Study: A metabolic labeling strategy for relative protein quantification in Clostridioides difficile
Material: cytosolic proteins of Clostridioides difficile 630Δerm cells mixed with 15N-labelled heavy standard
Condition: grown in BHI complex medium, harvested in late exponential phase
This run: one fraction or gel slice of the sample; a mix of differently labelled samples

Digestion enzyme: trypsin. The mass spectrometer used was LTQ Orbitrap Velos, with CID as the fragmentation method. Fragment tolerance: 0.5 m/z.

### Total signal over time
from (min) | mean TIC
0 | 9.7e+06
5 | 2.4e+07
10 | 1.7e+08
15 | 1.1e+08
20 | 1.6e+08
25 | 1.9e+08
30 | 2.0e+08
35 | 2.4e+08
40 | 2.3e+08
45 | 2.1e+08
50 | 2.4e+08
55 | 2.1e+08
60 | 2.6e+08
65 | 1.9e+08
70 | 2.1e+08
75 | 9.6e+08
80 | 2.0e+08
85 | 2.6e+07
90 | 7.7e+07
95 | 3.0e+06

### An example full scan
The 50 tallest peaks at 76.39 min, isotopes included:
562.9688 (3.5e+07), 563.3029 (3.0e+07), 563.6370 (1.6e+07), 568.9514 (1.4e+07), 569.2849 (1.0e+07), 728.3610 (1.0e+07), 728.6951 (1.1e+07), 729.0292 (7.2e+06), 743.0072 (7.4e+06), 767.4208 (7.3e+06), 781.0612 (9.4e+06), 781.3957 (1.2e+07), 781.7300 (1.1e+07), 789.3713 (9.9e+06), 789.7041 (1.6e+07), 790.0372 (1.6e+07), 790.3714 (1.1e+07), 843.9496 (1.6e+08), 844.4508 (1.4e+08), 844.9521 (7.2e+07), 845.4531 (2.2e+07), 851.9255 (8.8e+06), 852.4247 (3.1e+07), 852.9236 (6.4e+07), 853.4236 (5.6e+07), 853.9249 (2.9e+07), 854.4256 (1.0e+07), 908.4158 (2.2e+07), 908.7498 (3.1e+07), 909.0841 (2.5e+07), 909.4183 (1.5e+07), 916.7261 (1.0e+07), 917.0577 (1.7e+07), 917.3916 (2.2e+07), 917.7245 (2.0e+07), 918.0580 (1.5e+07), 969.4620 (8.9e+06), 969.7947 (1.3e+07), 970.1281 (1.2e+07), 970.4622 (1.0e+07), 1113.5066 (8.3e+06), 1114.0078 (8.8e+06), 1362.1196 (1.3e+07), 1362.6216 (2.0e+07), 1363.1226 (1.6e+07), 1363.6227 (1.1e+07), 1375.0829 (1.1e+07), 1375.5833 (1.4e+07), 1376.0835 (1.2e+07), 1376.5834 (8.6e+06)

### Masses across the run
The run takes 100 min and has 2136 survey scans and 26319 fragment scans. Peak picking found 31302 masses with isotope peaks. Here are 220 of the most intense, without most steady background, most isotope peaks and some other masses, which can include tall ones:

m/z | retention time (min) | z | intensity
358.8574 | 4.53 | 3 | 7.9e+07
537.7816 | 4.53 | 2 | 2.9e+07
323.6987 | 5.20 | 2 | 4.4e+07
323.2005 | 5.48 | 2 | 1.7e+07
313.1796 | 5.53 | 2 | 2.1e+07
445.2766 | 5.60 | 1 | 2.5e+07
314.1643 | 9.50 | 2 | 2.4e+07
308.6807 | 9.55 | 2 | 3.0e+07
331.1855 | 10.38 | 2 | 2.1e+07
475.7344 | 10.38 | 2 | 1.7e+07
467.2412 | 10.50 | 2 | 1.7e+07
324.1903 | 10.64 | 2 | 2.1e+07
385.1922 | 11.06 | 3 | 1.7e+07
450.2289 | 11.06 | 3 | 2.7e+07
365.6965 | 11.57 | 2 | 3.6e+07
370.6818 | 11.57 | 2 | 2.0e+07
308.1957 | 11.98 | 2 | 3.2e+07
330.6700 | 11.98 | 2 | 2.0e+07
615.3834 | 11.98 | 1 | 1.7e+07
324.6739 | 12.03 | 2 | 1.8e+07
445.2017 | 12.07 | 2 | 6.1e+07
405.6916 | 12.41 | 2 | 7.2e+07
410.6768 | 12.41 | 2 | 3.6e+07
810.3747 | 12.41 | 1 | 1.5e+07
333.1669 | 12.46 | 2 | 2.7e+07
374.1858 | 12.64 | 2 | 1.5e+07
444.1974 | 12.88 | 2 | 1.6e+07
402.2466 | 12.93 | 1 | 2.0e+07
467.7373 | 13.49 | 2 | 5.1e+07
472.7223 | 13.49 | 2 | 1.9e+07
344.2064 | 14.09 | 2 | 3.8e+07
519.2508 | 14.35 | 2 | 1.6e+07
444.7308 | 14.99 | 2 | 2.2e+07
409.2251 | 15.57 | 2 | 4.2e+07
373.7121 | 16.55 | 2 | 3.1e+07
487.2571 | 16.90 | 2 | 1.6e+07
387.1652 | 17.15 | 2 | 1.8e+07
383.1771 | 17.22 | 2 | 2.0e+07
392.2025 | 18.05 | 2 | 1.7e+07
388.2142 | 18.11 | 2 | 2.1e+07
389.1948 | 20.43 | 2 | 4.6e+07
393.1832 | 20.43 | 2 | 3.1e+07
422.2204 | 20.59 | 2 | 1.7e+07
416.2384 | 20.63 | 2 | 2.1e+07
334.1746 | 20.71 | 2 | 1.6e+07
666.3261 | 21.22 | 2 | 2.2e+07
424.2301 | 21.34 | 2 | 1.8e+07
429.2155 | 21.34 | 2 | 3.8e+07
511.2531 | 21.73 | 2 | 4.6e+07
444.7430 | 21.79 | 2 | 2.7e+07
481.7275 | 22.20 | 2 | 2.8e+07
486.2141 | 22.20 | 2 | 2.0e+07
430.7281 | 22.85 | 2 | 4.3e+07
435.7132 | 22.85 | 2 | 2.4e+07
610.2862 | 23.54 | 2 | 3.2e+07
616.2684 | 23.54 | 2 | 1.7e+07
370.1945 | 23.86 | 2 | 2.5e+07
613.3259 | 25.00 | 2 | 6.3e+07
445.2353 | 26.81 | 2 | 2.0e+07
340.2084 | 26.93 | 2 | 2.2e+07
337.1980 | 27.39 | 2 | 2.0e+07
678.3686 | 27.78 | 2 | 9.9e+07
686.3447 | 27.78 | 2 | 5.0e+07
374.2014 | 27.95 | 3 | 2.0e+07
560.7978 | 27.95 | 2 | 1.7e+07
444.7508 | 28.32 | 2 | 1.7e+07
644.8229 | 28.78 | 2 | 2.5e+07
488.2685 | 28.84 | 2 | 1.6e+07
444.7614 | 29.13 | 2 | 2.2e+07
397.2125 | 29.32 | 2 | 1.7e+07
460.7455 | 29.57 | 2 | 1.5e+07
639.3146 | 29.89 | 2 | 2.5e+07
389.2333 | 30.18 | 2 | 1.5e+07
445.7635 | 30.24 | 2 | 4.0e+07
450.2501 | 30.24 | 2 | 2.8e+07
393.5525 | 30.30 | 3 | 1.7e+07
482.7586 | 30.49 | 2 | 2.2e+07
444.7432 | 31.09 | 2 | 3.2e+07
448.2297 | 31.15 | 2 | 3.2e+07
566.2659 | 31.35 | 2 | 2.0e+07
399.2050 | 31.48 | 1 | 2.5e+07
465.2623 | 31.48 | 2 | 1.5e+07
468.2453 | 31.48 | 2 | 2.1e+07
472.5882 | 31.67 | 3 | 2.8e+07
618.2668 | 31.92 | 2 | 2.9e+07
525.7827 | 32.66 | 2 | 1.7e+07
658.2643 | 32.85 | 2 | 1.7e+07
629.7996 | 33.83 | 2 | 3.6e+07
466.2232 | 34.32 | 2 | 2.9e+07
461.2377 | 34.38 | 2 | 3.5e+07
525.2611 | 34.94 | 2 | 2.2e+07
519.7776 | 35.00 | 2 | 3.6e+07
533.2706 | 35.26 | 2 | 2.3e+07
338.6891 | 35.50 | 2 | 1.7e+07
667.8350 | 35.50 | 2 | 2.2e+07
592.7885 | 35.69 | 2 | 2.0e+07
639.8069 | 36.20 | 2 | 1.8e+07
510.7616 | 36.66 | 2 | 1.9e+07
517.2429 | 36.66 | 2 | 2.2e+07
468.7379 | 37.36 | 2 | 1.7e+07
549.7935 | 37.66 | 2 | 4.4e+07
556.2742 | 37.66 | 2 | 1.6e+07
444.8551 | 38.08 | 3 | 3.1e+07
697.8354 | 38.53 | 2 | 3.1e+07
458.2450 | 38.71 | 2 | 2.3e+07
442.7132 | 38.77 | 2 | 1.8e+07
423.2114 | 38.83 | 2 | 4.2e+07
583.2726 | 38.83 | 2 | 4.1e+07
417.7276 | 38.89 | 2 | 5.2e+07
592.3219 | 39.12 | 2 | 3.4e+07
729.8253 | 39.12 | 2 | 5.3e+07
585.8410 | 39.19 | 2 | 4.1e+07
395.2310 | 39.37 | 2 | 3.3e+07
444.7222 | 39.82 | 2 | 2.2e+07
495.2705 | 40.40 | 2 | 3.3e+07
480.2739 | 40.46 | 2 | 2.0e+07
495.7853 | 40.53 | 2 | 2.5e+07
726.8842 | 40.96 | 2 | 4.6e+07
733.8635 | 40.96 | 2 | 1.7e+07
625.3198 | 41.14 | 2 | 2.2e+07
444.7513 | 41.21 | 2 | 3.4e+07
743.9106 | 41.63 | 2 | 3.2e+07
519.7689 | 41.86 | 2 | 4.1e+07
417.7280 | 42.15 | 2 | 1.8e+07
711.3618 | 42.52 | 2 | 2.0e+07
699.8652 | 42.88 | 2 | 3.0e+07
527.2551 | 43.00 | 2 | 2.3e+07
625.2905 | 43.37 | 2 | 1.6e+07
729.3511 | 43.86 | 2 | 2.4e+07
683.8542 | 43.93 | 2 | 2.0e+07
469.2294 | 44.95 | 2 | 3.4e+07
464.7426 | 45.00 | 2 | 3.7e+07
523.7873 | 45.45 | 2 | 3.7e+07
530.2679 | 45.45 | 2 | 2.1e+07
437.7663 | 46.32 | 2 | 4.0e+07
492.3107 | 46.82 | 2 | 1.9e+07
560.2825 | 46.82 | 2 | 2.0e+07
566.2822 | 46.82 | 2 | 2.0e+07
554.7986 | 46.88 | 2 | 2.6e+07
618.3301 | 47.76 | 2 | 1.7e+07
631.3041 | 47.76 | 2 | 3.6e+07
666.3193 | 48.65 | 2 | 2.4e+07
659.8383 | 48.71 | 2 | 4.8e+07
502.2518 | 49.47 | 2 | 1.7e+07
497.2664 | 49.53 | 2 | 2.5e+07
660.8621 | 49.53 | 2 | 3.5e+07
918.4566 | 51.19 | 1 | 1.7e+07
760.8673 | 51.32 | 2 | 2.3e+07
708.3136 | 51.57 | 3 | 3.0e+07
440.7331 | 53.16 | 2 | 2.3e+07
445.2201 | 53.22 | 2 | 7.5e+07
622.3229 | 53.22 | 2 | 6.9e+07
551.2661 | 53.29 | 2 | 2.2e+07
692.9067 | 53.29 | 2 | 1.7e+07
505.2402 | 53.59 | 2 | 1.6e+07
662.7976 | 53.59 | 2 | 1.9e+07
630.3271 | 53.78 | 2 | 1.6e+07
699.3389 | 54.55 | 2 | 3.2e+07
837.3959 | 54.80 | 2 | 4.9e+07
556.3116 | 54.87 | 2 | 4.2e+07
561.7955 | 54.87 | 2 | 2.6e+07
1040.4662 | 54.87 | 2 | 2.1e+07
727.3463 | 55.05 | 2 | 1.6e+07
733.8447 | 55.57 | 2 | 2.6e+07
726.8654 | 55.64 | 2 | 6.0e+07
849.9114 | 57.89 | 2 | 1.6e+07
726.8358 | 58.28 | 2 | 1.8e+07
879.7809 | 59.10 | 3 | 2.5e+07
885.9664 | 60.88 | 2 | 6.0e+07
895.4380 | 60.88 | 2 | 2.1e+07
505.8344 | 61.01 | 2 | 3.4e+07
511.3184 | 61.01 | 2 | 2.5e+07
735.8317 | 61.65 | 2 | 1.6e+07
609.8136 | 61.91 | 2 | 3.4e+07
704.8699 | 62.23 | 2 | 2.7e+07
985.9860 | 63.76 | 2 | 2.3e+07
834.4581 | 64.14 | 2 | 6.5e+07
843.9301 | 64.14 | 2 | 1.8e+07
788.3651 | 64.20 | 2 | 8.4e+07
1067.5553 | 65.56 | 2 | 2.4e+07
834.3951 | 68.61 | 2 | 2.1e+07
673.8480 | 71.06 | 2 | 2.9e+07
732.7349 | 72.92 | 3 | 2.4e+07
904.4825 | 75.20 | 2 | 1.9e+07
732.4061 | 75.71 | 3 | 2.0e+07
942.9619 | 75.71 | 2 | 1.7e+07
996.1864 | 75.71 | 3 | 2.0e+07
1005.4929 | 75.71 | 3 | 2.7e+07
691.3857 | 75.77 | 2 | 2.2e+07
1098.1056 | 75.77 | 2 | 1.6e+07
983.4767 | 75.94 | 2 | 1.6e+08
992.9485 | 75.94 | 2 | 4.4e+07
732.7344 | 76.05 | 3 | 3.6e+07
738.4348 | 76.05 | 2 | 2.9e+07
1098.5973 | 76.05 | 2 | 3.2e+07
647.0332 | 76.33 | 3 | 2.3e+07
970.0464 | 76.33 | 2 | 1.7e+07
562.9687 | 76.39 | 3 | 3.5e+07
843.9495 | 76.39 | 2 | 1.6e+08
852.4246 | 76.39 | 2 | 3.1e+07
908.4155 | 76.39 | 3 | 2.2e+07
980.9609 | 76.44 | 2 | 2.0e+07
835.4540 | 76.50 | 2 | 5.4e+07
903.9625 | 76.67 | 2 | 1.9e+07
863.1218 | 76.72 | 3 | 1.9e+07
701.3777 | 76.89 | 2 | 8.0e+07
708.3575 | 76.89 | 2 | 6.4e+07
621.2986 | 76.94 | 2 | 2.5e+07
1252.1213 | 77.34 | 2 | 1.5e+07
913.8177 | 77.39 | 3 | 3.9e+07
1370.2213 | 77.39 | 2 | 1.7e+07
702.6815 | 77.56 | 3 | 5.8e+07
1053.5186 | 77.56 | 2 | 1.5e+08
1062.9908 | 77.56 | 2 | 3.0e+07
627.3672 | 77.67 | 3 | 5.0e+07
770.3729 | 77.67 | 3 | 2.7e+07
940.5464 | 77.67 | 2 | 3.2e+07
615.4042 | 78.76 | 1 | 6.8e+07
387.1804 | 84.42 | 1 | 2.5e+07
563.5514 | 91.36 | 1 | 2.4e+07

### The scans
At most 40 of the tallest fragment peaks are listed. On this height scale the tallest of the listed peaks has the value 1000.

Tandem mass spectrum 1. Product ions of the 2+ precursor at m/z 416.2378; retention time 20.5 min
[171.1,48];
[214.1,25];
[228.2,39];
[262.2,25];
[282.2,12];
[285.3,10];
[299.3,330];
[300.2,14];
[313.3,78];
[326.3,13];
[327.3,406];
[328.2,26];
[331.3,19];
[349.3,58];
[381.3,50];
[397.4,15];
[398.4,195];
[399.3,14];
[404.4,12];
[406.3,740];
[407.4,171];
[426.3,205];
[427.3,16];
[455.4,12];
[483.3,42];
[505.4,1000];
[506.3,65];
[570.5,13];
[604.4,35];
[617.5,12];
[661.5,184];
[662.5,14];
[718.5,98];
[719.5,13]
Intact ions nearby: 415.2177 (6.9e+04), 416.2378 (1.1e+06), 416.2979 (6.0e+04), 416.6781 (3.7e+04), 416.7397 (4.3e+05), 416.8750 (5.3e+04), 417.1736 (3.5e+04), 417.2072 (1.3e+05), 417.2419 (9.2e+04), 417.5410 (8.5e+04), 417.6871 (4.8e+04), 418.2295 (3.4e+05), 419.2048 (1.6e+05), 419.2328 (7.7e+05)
Annotated peaks:
m/z 171.1: b2+
m/z 228.2: b3+
m/z 262.2: y2+
m/z 299.3: a4+
m/z 327.3: b4+
m/z 349.3: y3+
m/z 398.4: a5+
m/z 406.3: y4+
m/z 426.3: b5+
m/z 427.3: b5+ M+1
m/z 483.3: b6+
m/z 505.4: y5+
m/z 506.3: y5+ M+1
m/z 604.4: y6+
m/z 661.5: y7+
m/z 662.5: y7+ M+1
m/z 718.5: y8+
m/z 719.5: y8+ M+1
Proposed peptide: LGGVVGSSR
Estimated probability: 99%

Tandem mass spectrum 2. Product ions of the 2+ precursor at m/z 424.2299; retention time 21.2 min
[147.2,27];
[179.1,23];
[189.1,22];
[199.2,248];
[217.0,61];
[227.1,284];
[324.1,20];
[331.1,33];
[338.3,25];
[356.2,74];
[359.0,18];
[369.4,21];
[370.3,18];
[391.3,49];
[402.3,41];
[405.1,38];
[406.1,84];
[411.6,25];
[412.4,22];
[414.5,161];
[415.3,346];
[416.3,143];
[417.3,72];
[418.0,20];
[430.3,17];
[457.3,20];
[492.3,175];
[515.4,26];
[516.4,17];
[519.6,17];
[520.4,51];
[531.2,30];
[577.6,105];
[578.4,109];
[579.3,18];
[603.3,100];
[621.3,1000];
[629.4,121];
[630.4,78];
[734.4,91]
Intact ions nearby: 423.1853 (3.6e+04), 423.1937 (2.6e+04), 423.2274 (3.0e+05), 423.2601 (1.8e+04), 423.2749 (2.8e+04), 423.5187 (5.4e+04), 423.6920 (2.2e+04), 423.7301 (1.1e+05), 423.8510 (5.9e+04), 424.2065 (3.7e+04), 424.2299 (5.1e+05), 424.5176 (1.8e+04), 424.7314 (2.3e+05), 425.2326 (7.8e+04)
Annotated peaks:
m/z 199.2: a2+
m/z 227.1: b2+
m/z 338.3: b3-H2O+
m/z 356.2: b3+
m/z 391.3: y3+
m/z 415.3: precursor-H2O++
m/z 457.3: b4+
m/z 492.3: y4+
m/z 603.3: y5-H2O+
m/z 621.3: y5+
m/z 734.4: y6+
Proposed peptide: ILETTDR
Estimated probability: 99%

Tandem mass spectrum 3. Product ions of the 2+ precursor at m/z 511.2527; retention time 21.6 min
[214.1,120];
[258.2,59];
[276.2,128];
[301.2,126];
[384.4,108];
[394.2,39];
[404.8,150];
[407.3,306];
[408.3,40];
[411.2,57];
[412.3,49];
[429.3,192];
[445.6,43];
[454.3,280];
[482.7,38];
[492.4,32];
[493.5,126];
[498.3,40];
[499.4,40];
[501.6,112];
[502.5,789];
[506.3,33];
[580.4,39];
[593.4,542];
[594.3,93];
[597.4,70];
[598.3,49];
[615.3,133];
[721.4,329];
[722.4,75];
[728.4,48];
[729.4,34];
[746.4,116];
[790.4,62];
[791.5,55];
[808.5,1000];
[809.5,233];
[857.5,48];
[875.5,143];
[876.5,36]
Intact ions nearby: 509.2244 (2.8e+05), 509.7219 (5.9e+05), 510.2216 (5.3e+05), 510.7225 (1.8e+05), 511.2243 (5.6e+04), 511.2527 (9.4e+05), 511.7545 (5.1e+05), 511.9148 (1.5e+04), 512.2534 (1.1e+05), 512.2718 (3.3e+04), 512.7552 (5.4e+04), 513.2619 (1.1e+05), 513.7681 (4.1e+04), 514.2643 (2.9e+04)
Annotated peaks:
m/z 214.1: b3+
m/z 258.2: y2-H2O+
m/z 276.2: y2+
m/z 301.2: b4+
m/z 404.8: y7++
m/z 407.3: y3+
m/z 408.3: y3+ M+1
m/z 411.2: b5-H2O+
m/z 429.3: b5+
m/z 454.3: y8++
m/z 482.7: y9++
m/z 498.3: b6-H2O+
m/z 502.5: precursor-H2O++
m/z 506.3: y4+
m/z 593.4: y5+
m/z 594.3: y5+ M+1
m/z 597.4: b7-H2O+
m/z 615.3: b7+
m/z 721.4: y6+
m/z 722.4: y6+ M+1
m/z 728.4: b8-H2O+
m/z 746.4: b8+
m/z 790.4: y7-H2O+
m/z 808.5: y7+
m/z 809.5: y7+ M+1
m/z 857.5: b9-H2O+
m/z 875.5: b9+
m/z 876.5: b9+ M+1
Proposed peptide: GGVSQSVMEK
Estimated probability: 99%

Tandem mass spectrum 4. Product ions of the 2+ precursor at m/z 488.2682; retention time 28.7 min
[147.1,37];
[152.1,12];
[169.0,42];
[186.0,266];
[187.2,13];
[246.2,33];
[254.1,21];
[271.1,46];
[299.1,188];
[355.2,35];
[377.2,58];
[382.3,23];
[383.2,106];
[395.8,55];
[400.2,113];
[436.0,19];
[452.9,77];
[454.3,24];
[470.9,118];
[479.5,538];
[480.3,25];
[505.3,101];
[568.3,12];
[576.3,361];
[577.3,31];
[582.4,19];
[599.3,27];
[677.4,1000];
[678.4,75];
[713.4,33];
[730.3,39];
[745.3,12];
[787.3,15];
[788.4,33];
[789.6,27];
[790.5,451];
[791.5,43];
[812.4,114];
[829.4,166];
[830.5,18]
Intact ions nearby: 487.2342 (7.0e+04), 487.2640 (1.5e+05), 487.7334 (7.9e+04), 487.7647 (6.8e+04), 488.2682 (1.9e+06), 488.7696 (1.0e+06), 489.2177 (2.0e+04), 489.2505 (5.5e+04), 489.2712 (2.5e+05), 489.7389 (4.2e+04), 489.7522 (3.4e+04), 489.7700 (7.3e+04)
Annotated peaks:
m/z 147.1: y1+
m/z 169.0: b2-NH3+
m/z 186.0: b2+
m/z 246.2: y2+
m/z 271.1: a3+
m/z 299.1: b3+
m/z 377.2: y3+
m/z 382.3: b4-H2O+
m/z 383.2: b4-NH3+
m/z 395.8: y7++
m/z 400.2: b4+
m/z 452.9: y8++
m/z 454.3: b5-NH3+
m/z 479.5: precursor-H2O++
m/z 505.3: y4+
m/z 576.3: y5+
m/z 577.3: y5+ M+1
m/z 599.3: b6+
m/z 677.4: y6+
m/z 678.4: y6+ M+1
m/z 713.4: b7-NH3+
m/z 730.3: b7+
m/z 790.5: y7+
m/z 791.5: y7+ M+1
m/z 812.4: b8-NH3+
m/z 829.4: b8+
m/z 830.5: b8+ M+1
Proposed peptide: ANITAQMVK
Estimated probability: 99%

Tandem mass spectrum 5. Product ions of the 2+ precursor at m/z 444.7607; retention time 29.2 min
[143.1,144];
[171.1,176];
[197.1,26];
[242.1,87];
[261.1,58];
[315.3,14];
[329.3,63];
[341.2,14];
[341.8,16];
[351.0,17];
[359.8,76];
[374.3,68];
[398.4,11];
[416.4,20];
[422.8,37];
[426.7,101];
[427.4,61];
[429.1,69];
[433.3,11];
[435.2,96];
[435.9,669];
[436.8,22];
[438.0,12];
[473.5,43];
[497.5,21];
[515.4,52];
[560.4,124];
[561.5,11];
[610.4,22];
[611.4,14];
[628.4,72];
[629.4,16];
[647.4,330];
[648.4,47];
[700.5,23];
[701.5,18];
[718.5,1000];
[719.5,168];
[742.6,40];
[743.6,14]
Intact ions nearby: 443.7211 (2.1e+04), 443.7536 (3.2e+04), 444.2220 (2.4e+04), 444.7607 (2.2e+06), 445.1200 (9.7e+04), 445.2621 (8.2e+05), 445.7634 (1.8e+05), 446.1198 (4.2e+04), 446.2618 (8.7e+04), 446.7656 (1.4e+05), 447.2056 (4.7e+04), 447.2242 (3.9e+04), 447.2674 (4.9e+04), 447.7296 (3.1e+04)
Annotated peaks:
m/z 143.1: a2+
m/z 171.1: b2+
m/z 242.1: b3+
m/z 261.1: y2+
m/z 329.3: b4+
m/z 359.8: y7++
m/z 374.3: y3+
m/z 435.9: precursor-H2O++
m/z 473.5: y4+
m/z 497.5: b6-H2O+
m/z 515.4: b6+
m/z 560.4: y5+
m/z 561.5: y5+ M+1
m/z 610.4: b7-H2O+
m/z 628.4: b7+
m/z 647.4: y6+
m/z 648.4: y6+ M+1
m/z 700.5: y7-H2O+
m/z 718.5: y7+
m/z 719.5: y7+ M+1
m/z 742.6: b8+
m/z 743.6: b8+ M+1
Proposed peptide: GIASSVINK
Estimated probability: 99%

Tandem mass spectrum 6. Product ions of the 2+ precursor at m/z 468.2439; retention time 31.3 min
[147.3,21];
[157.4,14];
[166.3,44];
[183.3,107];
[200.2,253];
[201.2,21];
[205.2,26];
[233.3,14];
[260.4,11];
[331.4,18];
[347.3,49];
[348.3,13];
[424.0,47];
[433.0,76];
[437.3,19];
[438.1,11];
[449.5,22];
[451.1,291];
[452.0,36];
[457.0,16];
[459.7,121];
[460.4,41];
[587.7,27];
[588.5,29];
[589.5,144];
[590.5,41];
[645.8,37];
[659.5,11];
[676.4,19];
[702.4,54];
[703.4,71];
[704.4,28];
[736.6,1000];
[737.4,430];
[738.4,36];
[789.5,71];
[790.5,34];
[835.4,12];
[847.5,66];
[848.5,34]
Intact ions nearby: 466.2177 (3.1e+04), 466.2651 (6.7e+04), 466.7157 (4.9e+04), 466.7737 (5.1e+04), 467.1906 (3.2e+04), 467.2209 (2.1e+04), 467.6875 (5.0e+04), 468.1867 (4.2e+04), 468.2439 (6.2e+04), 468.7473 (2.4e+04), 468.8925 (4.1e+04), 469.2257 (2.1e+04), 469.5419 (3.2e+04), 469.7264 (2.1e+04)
Annotated peaks:
m/z 147.3: y1+
m/z 183.3: b2-NH3+
m/z 200.2: b2+
m/z 260.4: y2+
m/z 331.4: y3+
m/z 347.3: b3+
m/z 433.0: y7++
m/z 459.7: precursor-H2O++
m/z 460.4: y4+
m/z 589.5: y5+
m/z 590.5: y5+ M+1
m/z 676.4: b6+
m/z 736.6: y6+
m/z 737.4: y6+ M+1
m/z 789.5: b7+
m/z 790.5: b7+ M+1
m/z 847.5: y7-NH3+
m/z 848.5: y7-NH3+ M+1
Proposed peptide: AQFEEAIK
Estimated probability: 99%

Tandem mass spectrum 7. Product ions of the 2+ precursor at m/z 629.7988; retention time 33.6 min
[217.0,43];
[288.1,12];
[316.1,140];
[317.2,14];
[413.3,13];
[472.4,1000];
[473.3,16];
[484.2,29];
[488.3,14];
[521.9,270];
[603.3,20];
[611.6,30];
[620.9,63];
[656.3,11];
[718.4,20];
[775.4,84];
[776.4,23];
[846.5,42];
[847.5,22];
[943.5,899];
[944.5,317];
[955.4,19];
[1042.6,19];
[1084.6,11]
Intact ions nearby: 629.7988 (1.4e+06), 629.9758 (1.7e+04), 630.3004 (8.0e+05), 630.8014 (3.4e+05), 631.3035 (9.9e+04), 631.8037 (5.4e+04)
Annotated peaks:
m/z 217.0: b2+
m/z 316.1: b3+
m/z 413.3: b4+
m/z 472.4: y9++
m/z 484.2: b5+
m/z 488.3: y4+
m/z 521.9: y10++
m/z 603.3: y5+
m/z 620.9: precursor-H2O++
m/z 656.3: b7+
m/z 775.4: y7+
m/z 776.4: y7+ M+1
m/z 846.5: y8+
m/z 847.5: y8+ M+1
m/z 943.5: y9+
m/z 944.5: y9+ M+1
m/z 955.4: b10+
m/z 1084.6: b11+
Proposed peptide: TDVPAGDDALER
Estimated probability: 99%

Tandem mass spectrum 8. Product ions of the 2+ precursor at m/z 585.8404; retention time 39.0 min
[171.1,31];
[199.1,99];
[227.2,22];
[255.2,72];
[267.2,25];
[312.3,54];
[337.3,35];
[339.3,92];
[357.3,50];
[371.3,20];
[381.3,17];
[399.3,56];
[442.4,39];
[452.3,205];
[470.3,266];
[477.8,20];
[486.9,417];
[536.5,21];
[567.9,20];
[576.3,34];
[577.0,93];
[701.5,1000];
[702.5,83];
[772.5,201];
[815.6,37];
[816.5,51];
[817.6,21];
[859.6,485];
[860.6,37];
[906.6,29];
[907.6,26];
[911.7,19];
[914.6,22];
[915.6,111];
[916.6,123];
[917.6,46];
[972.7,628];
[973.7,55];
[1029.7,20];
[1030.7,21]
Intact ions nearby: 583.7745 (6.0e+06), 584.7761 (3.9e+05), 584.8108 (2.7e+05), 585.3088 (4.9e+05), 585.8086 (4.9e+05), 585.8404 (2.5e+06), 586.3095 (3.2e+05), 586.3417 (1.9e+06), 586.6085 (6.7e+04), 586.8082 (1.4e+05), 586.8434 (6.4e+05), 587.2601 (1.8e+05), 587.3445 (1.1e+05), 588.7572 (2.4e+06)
Annotated peaks:
m/z 171.1: a2+
m/z 199.1: b2+
m/z 312.3: b3+
m/z 357.3: y3-H2O+
m/z 371.3: a4+
m/z 381.3: b4-H2O+
m/z 399.3: b4+
m/z 442.4: a5+
m/z 452.3: b5-H2O+
m/z 470.3: b5+
m/z 486.9: y10++
m/z 536.5: y11++
m/z 577.0: precursor-H2O++
m/z 701.5: y7+
m/z 702.5: y7+ M+1
m/z 772.5: y8+
m/z 859.6: y9+
m/z 860.6: y9+ M+1
m/z 911.7: b10+
m/z 972.7: y10+
m/z 973.7: y10+ M+1
Proposed peptide: VVISAPATGDLK
Estimated probability: 99%

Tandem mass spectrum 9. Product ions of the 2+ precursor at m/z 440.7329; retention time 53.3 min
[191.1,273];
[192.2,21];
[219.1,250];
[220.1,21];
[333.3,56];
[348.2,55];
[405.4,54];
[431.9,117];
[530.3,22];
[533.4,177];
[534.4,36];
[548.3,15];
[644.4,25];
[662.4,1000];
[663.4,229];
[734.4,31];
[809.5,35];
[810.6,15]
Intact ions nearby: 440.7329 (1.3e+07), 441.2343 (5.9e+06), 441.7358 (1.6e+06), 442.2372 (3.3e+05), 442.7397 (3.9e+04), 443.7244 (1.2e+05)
Annotated peaks:
m/z 191.1: a2+
m/z 219.1: b2+
m/z 333.3: y2+
m/z 348.2: b3+
m/z 405.4: y6++
m/z 431.9: precursor-H2O++
m/z 530.3: b5-H2O+
m/z 533.4: y4+
m/z 534.4: y4+ M+1
m/z 548.3: b5+
m/z 644.4: y5-H2O+
m/z 662.4: y5+
m/z 663.4: y5+ M+1
m/z 734.4: b6+
m/z 809.5: y6+
m/z 810.6: y6+ M+1
Proposed peptide: AFESIWK
Estimated probability: 99%

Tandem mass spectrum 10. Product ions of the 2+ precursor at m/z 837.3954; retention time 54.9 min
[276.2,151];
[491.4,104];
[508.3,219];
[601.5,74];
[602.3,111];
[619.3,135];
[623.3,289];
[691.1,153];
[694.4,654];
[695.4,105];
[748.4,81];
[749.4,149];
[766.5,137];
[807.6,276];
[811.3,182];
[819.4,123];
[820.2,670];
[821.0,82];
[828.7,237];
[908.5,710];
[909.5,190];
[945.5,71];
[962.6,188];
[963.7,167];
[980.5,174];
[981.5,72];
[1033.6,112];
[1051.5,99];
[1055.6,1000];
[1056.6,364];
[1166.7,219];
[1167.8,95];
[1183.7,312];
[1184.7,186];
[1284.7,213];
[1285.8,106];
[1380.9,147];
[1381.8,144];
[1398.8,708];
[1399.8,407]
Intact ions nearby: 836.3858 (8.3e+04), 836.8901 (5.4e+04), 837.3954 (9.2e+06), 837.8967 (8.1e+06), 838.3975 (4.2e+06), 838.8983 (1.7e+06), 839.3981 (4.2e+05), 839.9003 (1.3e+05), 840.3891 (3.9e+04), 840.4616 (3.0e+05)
Annotated peaks:
m/z 276.2: b2+
m/z 491.4: b4+
m/z 508.3: y4+
m/z 601.5: b5-H2O+
m/z 602.3: b5-NH3+
m/z 619.3: b5+
m/z 623.3: y5+
m/z 691.1: y12-H2O++
m/z 694.4: y6+
m/z 695.4: y6+ M+1
m/z 748.4: b6-H2O+
m/z 749.4: b6-NH3+
m/z 766.5: b6+
m/z 807.6: y7+
m/z 828.7: precursor-H2O++
m/z 908.5: y8+
m/z 909.5: y8+ M+1
m/z 962.6: b8-H2O+
m/z 980.5: b8+
m/z 981.5: b8+ M+1
m/z 1033.6: b9-H2O+
m/z 1051.5: b9+
m/z 1055.6: y9+
m/z 1056.6: y9+ M+1
m/z 1166.7: b10+
m/z 1167.8: b10+ M+1
m/z 1183.7: y10+
m/z 1184.7: y10+ M+1
m/z 1284.7: y11+
m/z 1285.8: y11+ M+1
m/z 1398.8: y12+
m/z 1399.8: y12+ M+1
Proposed peptide: FQNTQFTIADMETK
Estimated probability: 99%

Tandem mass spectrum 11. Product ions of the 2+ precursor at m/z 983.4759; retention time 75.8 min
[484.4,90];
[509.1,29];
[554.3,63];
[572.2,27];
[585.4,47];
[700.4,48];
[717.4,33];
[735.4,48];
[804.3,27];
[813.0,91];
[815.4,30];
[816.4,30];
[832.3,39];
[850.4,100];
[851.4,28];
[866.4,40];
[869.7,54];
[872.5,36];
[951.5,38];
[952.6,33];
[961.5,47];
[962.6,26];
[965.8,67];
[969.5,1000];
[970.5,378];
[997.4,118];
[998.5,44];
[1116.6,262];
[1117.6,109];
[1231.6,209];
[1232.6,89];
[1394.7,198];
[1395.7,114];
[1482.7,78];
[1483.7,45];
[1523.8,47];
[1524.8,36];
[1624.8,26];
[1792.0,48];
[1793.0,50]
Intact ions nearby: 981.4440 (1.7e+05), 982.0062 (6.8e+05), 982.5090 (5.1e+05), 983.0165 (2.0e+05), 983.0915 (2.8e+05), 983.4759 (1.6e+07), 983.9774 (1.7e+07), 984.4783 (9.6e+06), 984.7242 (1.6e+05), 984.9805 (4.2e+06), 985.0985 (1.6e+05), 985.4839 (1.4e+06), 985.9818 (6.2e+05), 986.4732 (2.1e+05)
Annotated peaks:
m/z 484.4: y4+
m/z 554.3: b5-H2O+
m/z 572.2: b5+
m/z 585.4: y5+
m/z 700.4: y6+
m/z 717.4: b6-H2O+
m/z 735.4: b6+
m/z 813.0: y14++
m/z 815.4: y7+
m/z 832.3: b7-H2O+
m/z 850.4: b7+
m/z 851.4: b7+ M+1
m/z 869.7: y15++
m/z 872.5: y8+
m/z 951.5: y9-H2O+
m/z 969.5: y9+
m/z 970.5: y9+ M+1
m/z 997.4: b8+
m/z 998.5: b8+ M+1
m/z 1116.6: y10+
m/z 1117.6: y10+ M+1
m/z 1231.6: y11+
m/z 1232.6: y11+ M+1
m/z 1394.7: y12+
m/z 1395.7: y12+ M+1
m/z 1482.7: b13+
m/z 1483.7: b13+ M+1
m/z 1523.8: y13+
m/z 1524.8: y13+ M+1
m/z 1624.8: y14+
m/z 1792.0: b16+
m/z 1793.0: b16+ M+1
Proposed peptide: DLLTEYDFPGDDTPIVR
Estimated probability: 99%

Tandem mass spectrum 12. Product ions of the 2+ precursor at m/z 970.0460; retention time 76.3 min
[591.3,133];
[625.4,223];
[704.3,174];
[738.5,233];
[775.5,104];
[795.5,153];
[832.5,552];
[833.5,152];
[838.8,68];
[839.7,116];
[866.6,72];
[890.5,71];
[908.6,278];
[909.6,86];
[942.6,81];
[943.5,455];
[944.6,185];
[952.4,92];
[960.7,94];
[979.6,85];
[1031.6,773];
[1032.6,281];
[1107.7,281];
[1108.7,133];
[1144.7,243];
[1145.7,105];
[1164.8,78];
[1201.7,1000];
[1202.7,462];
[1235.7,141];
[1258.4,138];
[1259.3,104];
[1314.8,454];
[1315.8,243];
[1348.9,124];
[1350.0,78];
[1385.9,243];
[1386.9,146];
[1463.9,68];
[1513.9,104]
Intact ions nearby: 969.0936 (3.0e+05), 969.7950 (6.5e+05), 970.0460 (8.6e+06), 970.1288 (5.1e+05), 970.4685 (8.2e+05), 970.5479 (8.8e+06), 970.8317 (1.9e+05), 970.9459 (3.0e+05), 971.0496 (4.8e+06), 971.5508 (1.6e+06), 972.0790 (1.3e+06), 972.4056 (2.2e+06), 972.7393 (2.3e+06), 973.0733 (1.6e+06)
Annotated peaks:
m/z 591.3: y5+
m/z 625.4: b7+
m/z 704.3: y6+
m/z 738.5: b8+
m/z 775.5: y7+
m/z 795.5: b9+
m/z 832.5: y8+
m/z 833.5: y8+ M+1
m/z 890.5: b10-H2O+
m/z 908.6: b10+
m/z 909.6: b10+ M+1
m/z 942.6: y9-H2O+
m/z 943.5: y9-NH3+
m/z 944.6: y9-NH3+ M+1
m/z 979.6: b11+
m/z 1031.6: y10+
m/z 1032.6: y10+ M+1
m/z 1107.7: b12+
m/z 1108.7: b12+ M+1
m/z 1144.7: y11+
m/z 1145.7: y11+ M+1
m/z 1164.8: b13+
m/z 1201.7: y12+
m/z 1202.7: y12+ M+1
m/z 1235.7: b14+
m/z 1314.8: y13+
m/z 1315.8: y13+ M+1
m/z 1348.9: b15+
m/z 1350.0: b15+ M+1
m/z 1385.9: y14+
m/z 1386.9: y14+ M+1
m/z 1463.9: b16+
m/z 1513.9: y15+
Proposed peptide: IGIAAQALGLAQGALDETVK
Estimated probability: 99%

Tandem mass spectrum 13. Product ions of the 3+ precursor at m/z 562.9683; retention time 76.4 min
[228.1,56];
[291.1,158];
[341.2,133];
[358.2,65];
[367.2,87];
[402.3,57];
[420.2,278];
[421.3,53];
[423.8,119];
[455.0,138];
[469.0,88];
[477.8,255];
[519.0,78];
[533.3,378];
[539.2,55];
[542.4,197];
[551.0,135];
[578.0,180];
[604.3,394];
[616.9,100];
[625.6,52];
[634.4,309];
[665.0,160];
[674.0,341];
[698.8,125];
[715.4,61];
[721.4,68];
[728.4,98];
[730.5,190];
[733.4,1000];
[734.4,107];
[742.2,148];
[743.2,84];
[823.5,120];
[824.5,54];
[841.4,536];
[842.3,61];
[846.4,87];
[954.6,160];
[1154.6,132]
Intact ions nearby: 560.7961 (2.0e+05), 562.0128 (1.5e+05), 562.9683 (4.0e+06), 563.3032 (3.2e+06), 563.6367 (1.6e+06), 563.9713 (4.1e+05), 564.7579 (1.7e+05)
Annotated peaks:
m/z 228.1: b3+
m/z 291.1: y3+
m/z 341.2: b4+
m/z 367.2: y7++
m/z 402.3: y4-H2O+
m/z 420.2: y4+
m/z 423.8: y8++
m/z 469.0: b10-H2O++
m/z 477.8: b10++
m/z 533.3: y5+
m/z 539.2: b6-NH3+
m/z 542.4: b11++
m/z 578.0: b12++
m/z 604.3: y6+
m/z 616.9: y12++
m/z 625.6: b13-H2O++
m/z 634.4: b13++
m/z 665.0: y13-H2O++
m/z 674.0: y13++
m/z 698.8: b14++
m/z 715.4: y7-H2O+
m/z 721.4: y14-H2O++
m/z 728.4: b8+
m/z 730.5: y14++
m/z 733.4: y7+
m/z 734.4: y7+ M+1
m/z 742.2: b15++
m/z 823.5: b9-H2O+
m/z 824.5: b9-H2O+ M+1
m/z 841.4: b9+
m/z 842.3: b9+ M+1
m/z 846.4: y8+
m/z 954.6: b10+
m/z 1154.6: b12+
Proposed peptide: GGLINTGDLIEALESGK
Estimated probability: 99%

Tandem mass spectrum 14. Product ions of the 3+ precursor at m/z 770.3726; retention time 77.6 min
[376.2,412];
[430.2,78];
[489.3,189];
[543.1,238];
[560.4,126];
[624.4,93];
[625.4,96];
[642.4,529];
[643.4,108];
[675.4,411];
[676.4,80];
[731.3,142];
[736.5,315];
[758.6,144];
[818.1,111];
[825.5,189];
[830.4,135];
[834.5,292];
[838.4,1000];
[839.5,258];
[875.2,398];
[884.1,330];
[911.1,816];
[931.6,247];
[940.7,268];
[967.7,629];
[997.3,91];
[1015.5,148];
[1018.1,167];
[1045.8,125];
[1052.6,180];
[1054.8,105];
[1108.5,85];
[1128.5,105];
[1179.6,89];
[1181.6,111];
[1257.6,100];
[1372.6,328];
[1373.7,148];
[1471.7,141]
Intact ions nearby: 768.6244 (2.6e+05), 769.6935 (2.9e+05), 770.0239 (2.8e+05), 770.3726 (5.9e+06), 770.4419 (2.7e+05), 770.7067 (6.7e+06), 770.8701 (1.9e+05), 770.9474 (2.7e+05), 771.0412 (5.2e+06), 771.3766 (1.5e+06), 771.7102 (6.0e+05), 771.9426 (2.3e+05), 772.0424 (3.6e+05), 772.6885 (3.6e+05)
Annotated peaks:
m/z 376.2: y3+
m/z 430.2: b4+
m/z 489.3: y4+
m/z 543.1: b5+
m/z 560.4: y5+
m/z 624.4: b6-H2O+
m/z 625.4: b6-NH3+
m/z 642.4: b6+
m/z 643.4: b6+ M+1
m/z 675.4: y6+
m/z 676.4: y6+ M+1
m/z 736.5: b13++
m/z 818.1: b14++
m/z 825.5: y14-H2O++
m/z 834.5: y14++
m/z 838.4: y7+
m/z 839.5: y7+ M+1
m/z 875.2: b15++ or y15-H2O++
m/z 884.1: y15++
m/z 911.1: b16++
m/z 931.6: y16-H2O++
m/z 940.7: y16++
m/z 967.7: b17++
m/z 997.3: y17++
m/z 1015.5: b9+
m/z 1018.1: b18++
m/z 1045.8: y18-H2O++
m/z 1052.6: y9+
m/z 1054.8: y18++
m/z 1128.5: b10+
m/z 1181.6: y10+
m/z 1257.6: b11+
m/z 1372.6: b12+
m/z 1373.7: b12+ M+1
m/z 1471.7: b13+
Proposed peptide: SNDLLVDEEIEDVYDALTQK
Estimated probability: 99%

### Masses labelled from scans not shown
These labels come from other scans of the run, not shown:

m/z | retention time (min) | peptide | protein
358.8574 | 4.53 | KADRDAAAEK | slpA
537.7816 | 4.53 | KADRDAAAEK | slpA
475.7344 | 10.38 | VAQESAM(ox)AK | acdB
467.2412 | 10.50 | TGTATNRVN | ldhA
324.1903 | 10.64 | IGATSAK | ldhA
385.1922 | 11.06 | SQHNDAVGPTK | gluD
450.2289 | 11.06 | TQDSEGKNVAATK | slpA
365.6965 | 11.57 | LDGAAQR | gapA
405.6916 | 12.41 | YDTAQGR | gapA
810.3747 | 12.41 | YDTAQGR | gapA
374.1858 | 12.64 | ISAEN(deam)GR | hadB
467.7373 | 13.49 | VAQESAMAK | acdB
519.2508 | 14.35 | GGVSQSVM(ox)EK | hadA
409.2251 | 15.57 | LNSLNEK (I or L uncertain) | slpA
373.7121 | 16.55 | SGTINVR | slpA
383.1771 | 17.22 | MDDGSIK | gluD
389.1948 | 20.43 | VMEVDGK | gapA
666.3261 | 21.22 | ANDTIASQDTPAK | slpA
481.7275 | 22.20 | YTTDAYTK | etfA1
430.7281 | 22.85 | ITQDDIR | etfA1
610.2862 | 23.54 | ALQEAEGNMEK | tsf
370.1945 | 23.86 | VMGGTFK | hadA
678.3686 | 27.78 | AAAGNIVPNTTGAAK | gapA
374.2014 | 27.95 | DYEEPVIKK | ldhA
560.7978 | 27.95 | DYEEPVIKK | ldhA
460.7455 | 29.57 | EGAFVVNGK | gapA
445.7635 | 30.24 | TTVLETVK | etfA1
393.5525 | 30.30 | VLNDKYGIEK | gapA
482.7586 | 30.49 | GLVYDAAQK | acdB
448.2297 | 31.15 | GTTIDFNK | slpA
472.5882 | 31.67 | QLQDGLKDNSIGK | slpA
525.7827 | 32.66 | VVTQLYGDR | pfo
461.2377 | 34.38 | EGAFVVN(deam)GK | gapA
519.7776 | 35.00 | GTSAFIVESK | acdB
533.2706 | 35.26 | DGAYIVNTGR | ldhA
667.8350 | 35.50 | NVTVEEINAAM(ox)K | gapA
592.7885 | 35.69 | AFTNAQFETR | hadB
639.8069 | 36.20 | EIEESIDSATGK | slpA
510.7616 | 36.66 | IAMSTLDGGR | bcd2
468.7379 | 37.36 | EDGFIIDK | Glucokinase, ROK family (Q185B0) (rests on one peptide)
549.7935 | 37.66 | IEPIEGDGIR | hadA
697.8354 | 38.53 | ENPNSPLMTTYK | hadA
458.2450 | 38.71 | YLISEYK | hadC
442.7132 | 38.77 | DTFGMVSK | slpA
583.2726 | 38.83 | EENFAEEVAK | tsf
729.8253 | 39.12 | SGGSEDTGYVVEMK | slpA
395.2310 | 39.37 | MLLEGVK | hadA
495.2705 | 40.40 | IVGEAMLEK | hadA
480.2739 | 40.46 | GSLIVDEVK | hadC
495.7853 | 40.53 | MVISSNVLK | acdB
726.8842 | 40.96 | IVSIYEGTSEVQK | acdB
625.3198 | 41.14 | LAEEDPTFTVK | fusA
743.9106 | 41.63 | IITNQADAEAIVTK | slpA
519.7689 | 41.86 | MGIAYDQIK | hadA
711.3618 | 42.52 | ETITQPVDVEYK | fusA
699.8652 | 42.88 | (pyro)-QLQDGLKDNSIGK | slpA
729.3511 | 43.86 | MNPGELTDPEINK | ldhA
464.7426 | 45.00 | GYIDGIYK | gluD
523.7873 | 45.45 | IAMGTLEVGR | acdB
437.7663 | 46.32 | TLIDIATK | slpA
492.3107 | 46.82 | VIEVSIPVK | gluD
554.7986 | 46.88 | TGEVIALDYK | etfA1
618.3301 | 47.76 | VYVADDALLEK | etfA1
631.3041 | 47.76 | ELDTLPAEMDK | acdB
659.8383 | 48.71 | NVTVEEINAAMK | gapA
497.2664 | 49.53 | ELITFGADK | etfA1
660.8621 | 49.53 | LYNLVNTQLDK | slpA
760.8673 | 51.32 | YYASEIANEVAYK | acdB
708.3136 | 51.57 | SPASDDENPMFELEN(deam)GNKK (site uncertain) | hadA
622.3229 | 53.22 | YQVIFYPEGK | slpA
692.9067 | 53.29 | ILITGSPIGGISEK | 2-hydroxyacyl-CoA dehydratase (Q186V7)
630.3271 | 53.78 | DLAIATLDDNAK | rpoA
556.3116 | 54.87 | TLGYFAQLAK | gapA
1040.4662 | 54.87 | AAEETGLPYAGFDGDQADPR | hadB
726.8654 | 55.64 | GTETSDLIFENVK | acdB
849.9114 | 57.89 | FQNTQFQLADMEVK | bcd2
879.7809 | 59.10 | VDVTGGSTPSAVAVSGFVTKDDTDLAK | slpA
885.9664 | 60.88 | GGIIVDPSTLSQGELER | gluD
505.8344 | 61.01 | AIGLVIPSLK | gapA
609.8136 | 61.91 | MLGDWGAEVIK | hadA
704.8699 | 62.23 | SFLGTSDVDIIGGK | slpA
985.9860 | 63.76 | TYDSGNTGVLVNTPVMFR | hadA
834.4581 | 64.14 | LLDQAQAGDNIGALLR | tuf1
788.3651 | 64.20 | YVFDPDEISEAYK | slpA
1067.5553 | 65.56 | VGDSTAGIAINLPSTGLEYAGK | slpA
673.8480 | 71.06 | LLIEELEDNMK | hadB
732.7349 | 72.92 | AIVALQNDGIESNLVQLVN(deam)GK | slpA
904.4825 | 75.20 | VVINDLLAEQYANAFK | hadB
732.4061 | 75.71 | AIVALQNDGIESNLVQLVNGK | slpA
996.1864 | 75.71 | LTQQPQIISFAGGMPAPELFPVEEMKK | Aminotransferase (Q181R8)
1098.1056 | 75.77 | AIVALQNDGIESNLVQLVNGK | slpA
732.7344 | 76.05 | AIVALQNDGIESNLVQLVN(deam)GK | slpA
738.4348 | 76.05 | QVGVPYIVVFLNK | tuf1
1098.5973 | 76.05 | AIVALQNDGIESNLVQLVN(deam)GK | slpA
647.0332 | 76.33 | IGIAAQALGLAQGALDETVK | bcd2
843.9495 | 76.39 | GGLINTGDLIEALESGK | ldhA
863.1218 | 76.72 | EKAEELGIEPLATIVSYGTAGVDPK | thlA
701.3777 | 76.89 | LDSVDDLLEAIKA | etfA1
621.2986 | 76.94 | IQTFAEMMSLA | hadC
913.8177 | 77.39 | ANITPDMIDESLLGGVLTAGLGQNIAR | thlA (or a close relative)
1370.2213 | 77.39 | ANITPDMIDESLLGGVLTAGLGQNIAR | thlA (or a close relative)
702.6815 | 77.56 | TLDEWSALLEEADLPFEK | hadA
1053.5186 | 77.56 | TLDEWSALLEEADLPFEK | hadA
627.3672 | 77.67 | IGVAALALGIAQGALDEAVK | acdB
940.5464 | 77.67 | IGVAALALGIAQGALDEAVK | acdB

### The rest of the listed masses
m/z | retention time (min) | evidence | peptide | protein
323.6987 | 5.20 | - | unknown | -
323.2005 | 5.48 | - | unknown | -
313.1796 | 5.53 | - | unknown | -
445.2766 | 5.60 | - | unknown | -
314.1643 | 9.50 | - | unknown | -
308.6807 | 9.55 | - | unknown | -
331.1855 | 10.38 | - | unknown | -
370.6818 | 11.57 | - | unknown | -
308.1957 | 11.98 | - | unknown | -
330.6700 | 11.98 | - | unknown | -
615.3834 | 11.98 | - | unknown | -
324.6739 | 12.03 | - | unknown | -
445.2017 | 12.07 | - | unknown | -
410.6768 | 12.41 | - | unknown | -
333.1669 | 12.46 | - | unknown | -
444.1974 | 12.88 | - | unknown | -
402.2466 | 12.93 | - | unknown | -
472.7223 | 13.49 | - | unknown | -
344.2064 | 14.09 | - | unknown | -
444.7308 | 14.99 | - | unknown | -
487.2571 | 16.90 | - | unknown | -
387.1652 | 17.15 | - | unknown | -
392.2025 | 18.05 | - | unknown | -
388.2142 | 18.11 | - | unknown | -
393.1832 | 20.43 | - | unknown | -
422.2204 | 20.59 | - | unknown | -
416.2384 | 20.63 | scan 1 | LGGVVGSSR | etfA1
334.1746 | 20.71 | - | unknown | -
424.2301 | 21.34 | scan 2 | ILETTDR | Aminotransferase (Q181R8)
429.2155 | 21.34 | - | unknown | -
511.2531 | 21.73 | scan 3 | GGVSQSVMEK | hadA
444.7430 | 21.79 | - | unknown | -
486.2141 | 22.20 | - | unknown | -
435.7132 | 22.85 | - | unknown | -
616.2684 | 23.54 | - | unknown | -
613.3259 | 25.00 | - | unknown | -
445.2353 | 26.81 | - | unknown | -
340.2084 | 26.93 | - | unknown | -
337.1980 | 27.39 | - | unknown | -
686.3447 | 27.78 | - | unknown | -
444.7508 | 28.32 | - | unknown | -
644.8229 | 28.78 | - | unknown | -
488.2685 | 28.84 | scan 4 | ANITAQMVK | tsf
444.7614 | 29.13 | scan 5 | GIASSVINK | slpA
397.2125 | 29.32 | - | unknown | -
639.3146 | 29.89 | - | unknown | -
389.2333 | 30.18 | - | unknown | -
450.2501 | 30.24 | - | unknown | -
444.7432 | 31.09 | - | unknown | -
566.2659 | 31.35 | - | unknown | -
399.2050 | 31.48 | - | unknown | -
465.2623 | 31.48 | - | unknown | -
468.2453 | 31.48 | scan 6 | AQFEEAIK | hadB
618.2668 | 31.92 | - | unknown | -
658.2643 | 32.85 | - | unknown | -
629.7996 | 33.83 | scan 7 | TDVPAGDDALER | hadC
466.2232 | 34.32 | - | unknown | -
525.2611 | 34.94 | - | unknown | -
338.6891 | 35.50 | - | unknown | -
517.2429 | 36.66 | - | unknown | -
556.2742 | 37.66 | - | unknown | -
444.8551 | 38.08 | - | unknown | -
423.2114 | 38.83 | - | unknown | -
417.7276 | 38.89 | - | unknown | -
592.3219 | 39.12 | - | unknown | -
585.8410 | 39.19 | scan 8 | VVISAPATGDLK | gapA
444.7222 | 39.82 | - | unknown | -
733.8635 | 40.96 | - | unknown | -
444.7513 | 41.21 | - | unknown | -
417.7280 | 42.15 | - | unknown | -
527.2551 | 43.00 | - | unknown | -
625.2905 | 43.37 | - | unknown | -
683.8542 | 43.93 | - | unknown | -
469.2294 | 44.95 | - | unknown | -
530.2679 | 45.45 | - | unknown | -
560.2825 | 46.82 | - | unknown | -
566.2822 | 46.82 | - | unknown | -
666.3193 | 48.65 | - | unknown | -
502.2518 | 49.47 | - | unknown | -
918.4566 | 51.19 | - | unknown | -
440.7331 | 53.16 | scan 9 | AFESIWK | gluD
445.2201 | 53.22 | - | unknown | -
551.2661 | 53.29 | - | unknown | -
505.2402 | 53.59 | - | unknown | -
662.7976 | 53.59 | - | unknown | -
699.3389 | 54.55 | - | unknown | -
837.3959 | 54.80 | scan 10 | FQNTQFTIADMETK | acdB
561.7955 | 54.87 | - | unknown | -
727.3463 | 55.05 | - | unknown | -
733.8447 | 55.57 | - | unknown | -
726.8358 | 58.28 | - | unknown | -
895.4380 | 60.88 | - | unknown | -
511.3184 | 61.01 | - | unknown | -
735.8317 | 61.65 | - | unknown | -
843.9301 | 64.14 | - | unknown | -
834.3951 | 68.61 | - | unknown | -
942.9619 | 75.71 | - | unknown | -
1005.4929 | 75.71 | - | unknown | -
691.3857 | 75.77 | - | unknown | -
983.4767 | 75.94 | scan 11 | DLLTEYDFPGDDTPIVR | tuf1
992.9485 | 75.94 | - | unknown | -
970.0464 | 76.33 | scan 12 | IGIAAQALGLAQGALDETVK | bcd2
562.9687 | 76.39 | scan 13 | GGLINTGDLIEALESGK | ldhA
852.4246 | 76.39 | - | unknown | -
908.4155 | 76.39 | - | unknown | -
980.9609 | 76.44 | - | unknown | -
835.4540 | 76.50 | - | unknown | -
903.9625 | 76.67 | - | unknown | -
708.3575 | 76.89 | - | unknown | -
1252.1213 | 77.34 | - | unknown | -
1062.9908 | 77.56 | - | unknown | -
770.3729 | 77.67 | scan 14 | SNDLLVDEEIEDVYDALTQK | 2-hydroxyacyl-CoA dehydratase (Q186V7)
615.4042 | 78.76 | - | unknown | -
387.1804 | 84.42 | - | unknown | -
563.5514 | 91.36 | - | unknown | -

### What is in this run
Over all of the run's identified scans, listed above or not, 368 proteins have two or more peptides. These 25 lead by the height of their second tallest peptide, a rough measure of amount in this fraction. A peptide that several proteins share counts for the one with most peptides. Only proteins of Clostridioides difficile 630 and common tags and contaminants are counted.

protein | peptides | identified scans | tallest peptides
Precursor of the S-layer proteins (slpA, Q183M8) | 67 | 634 | 8.4e+07 7.9e+07 6.9e+07
Glyceraldehyde-3-phosphate dehydrogenase (gapA, Q181T9) | 26 | 290 | 9.9e+07 7.2e+07 4.8e+07
Elongation factor Tu (tuf1, Q18CE4) | 26 | 408 | 1.6e+08 7.1e+07 6.5e+07
Acyl-CoA dehydrogenase, short-chain specific (acdB, Q188I5) | 31 | 279 | 6.0e+07 5.1e+07 5.0e+07
(R)-2-hydroxy-4-methylpentanoate CoA-transferase (hadA, Q5U921) | 36 | 282 | 1.5e+08 4.6e+07 4.4e+07
Alpha-subunit of electron transfer flavoprotein (etfA1, Q188I8) | 23 | 97 | 8.0e+07 4.3e+07 4.0e+07
NAD-specific glutamate dehydrogenase (gluD, P27346) | 29 | 315 | 6.0e+07 3.7e+07 2.3e+07
Elongation factor Ts (tsf, Q185S9) | 15 | 92 | 4.1e+07 3.2e+07 1.6e+07
D-2-hydroxyacid dehydrogenase (NAD(+)) (ldhA, Q5U922) | 25 | 118 | 1.6e+08 2.6e+07 2.4e+07
(R)-2-hydroxyisocaproyl-CoA dehydratase beta subunit (hadC, Q5U923) | 24 | 133 | 3.6e+07 2.5e+07 2.3e+07
(R)-2-hydroxyisocaproyl-CoA dehydratase alpha subunit (hadB, Q5U924) | 26 | 132 | 2.9e+07 2.1e+07 2.1e+07
Elongation factor G (fusA, Q18CF4) | 34 | 141 | 2.2e+07 2.0e+07 1.3e+07
Butyryl-CoA dehydrogenase (bcd2, Q18AQ1) | 18 | 123 | 2.3e+07 1.9e+07 1.6e+07
Acetyl-CoA acetyltransferase (thlA, Q18AR0) | 19 | 113 | 3.9e+07 1.9e+07 1.4e+07
Aminotransferase (CD630_36640, Q181R8) | 22 | 137 | 2.0e+07 1.8e+07 1.4e+07
2-hydroxyacyl-CoA dehydratase (CD630_17490, Q186V7) | 17 | 50 | 2.7e+07 1.7e+07 8.5e+06
DNA-directed RNA polymerase subunit alpha (rpoA, Q18CI5) | 21 | 97 | 1.6e+07 1.0e+07 8.2e+06
Acetate kinase (ackA, Q18B36) | 23 | 81 | 1.0e+07 1.0e+07 9.1e+06
Aminotransferase (aspB, Q18BK6) | 21 | 69 | 1.8e+07 1.0e+07 8.8e+06
Phosphoglycerate kinase (pgk, Q181T8) | 21 | 72 | 1.3e+07 9.8e+06 9.6e+06
Pyruvate:ferredoxin oxidoreductase (pfo, Q183B6) | 47 | 129 | 1.7e+07 9.4e+06 7.1e+06
L-threonine dehydratase catabolic TdcB (tdcB, Q182J9) | 17 | 53 | 9.8e+06 9.4e+06 9.1e+06
ATP-dependent 6-phosphofructokinase (pfkA, Q180P4) | 9 | 33 | 1.1e+07 9.4e+06 6.9e+06
Glutamate synthase (aspB1, Q18C58) | 20 | 50 | 1.0e+07 9.0e+06 7.5e+06
Electron transfer flavoprotein subunit alpha (etfA3, Q18AQ5) | 18 | 51 | 1.3e+07 8.9e+06 6.5e+06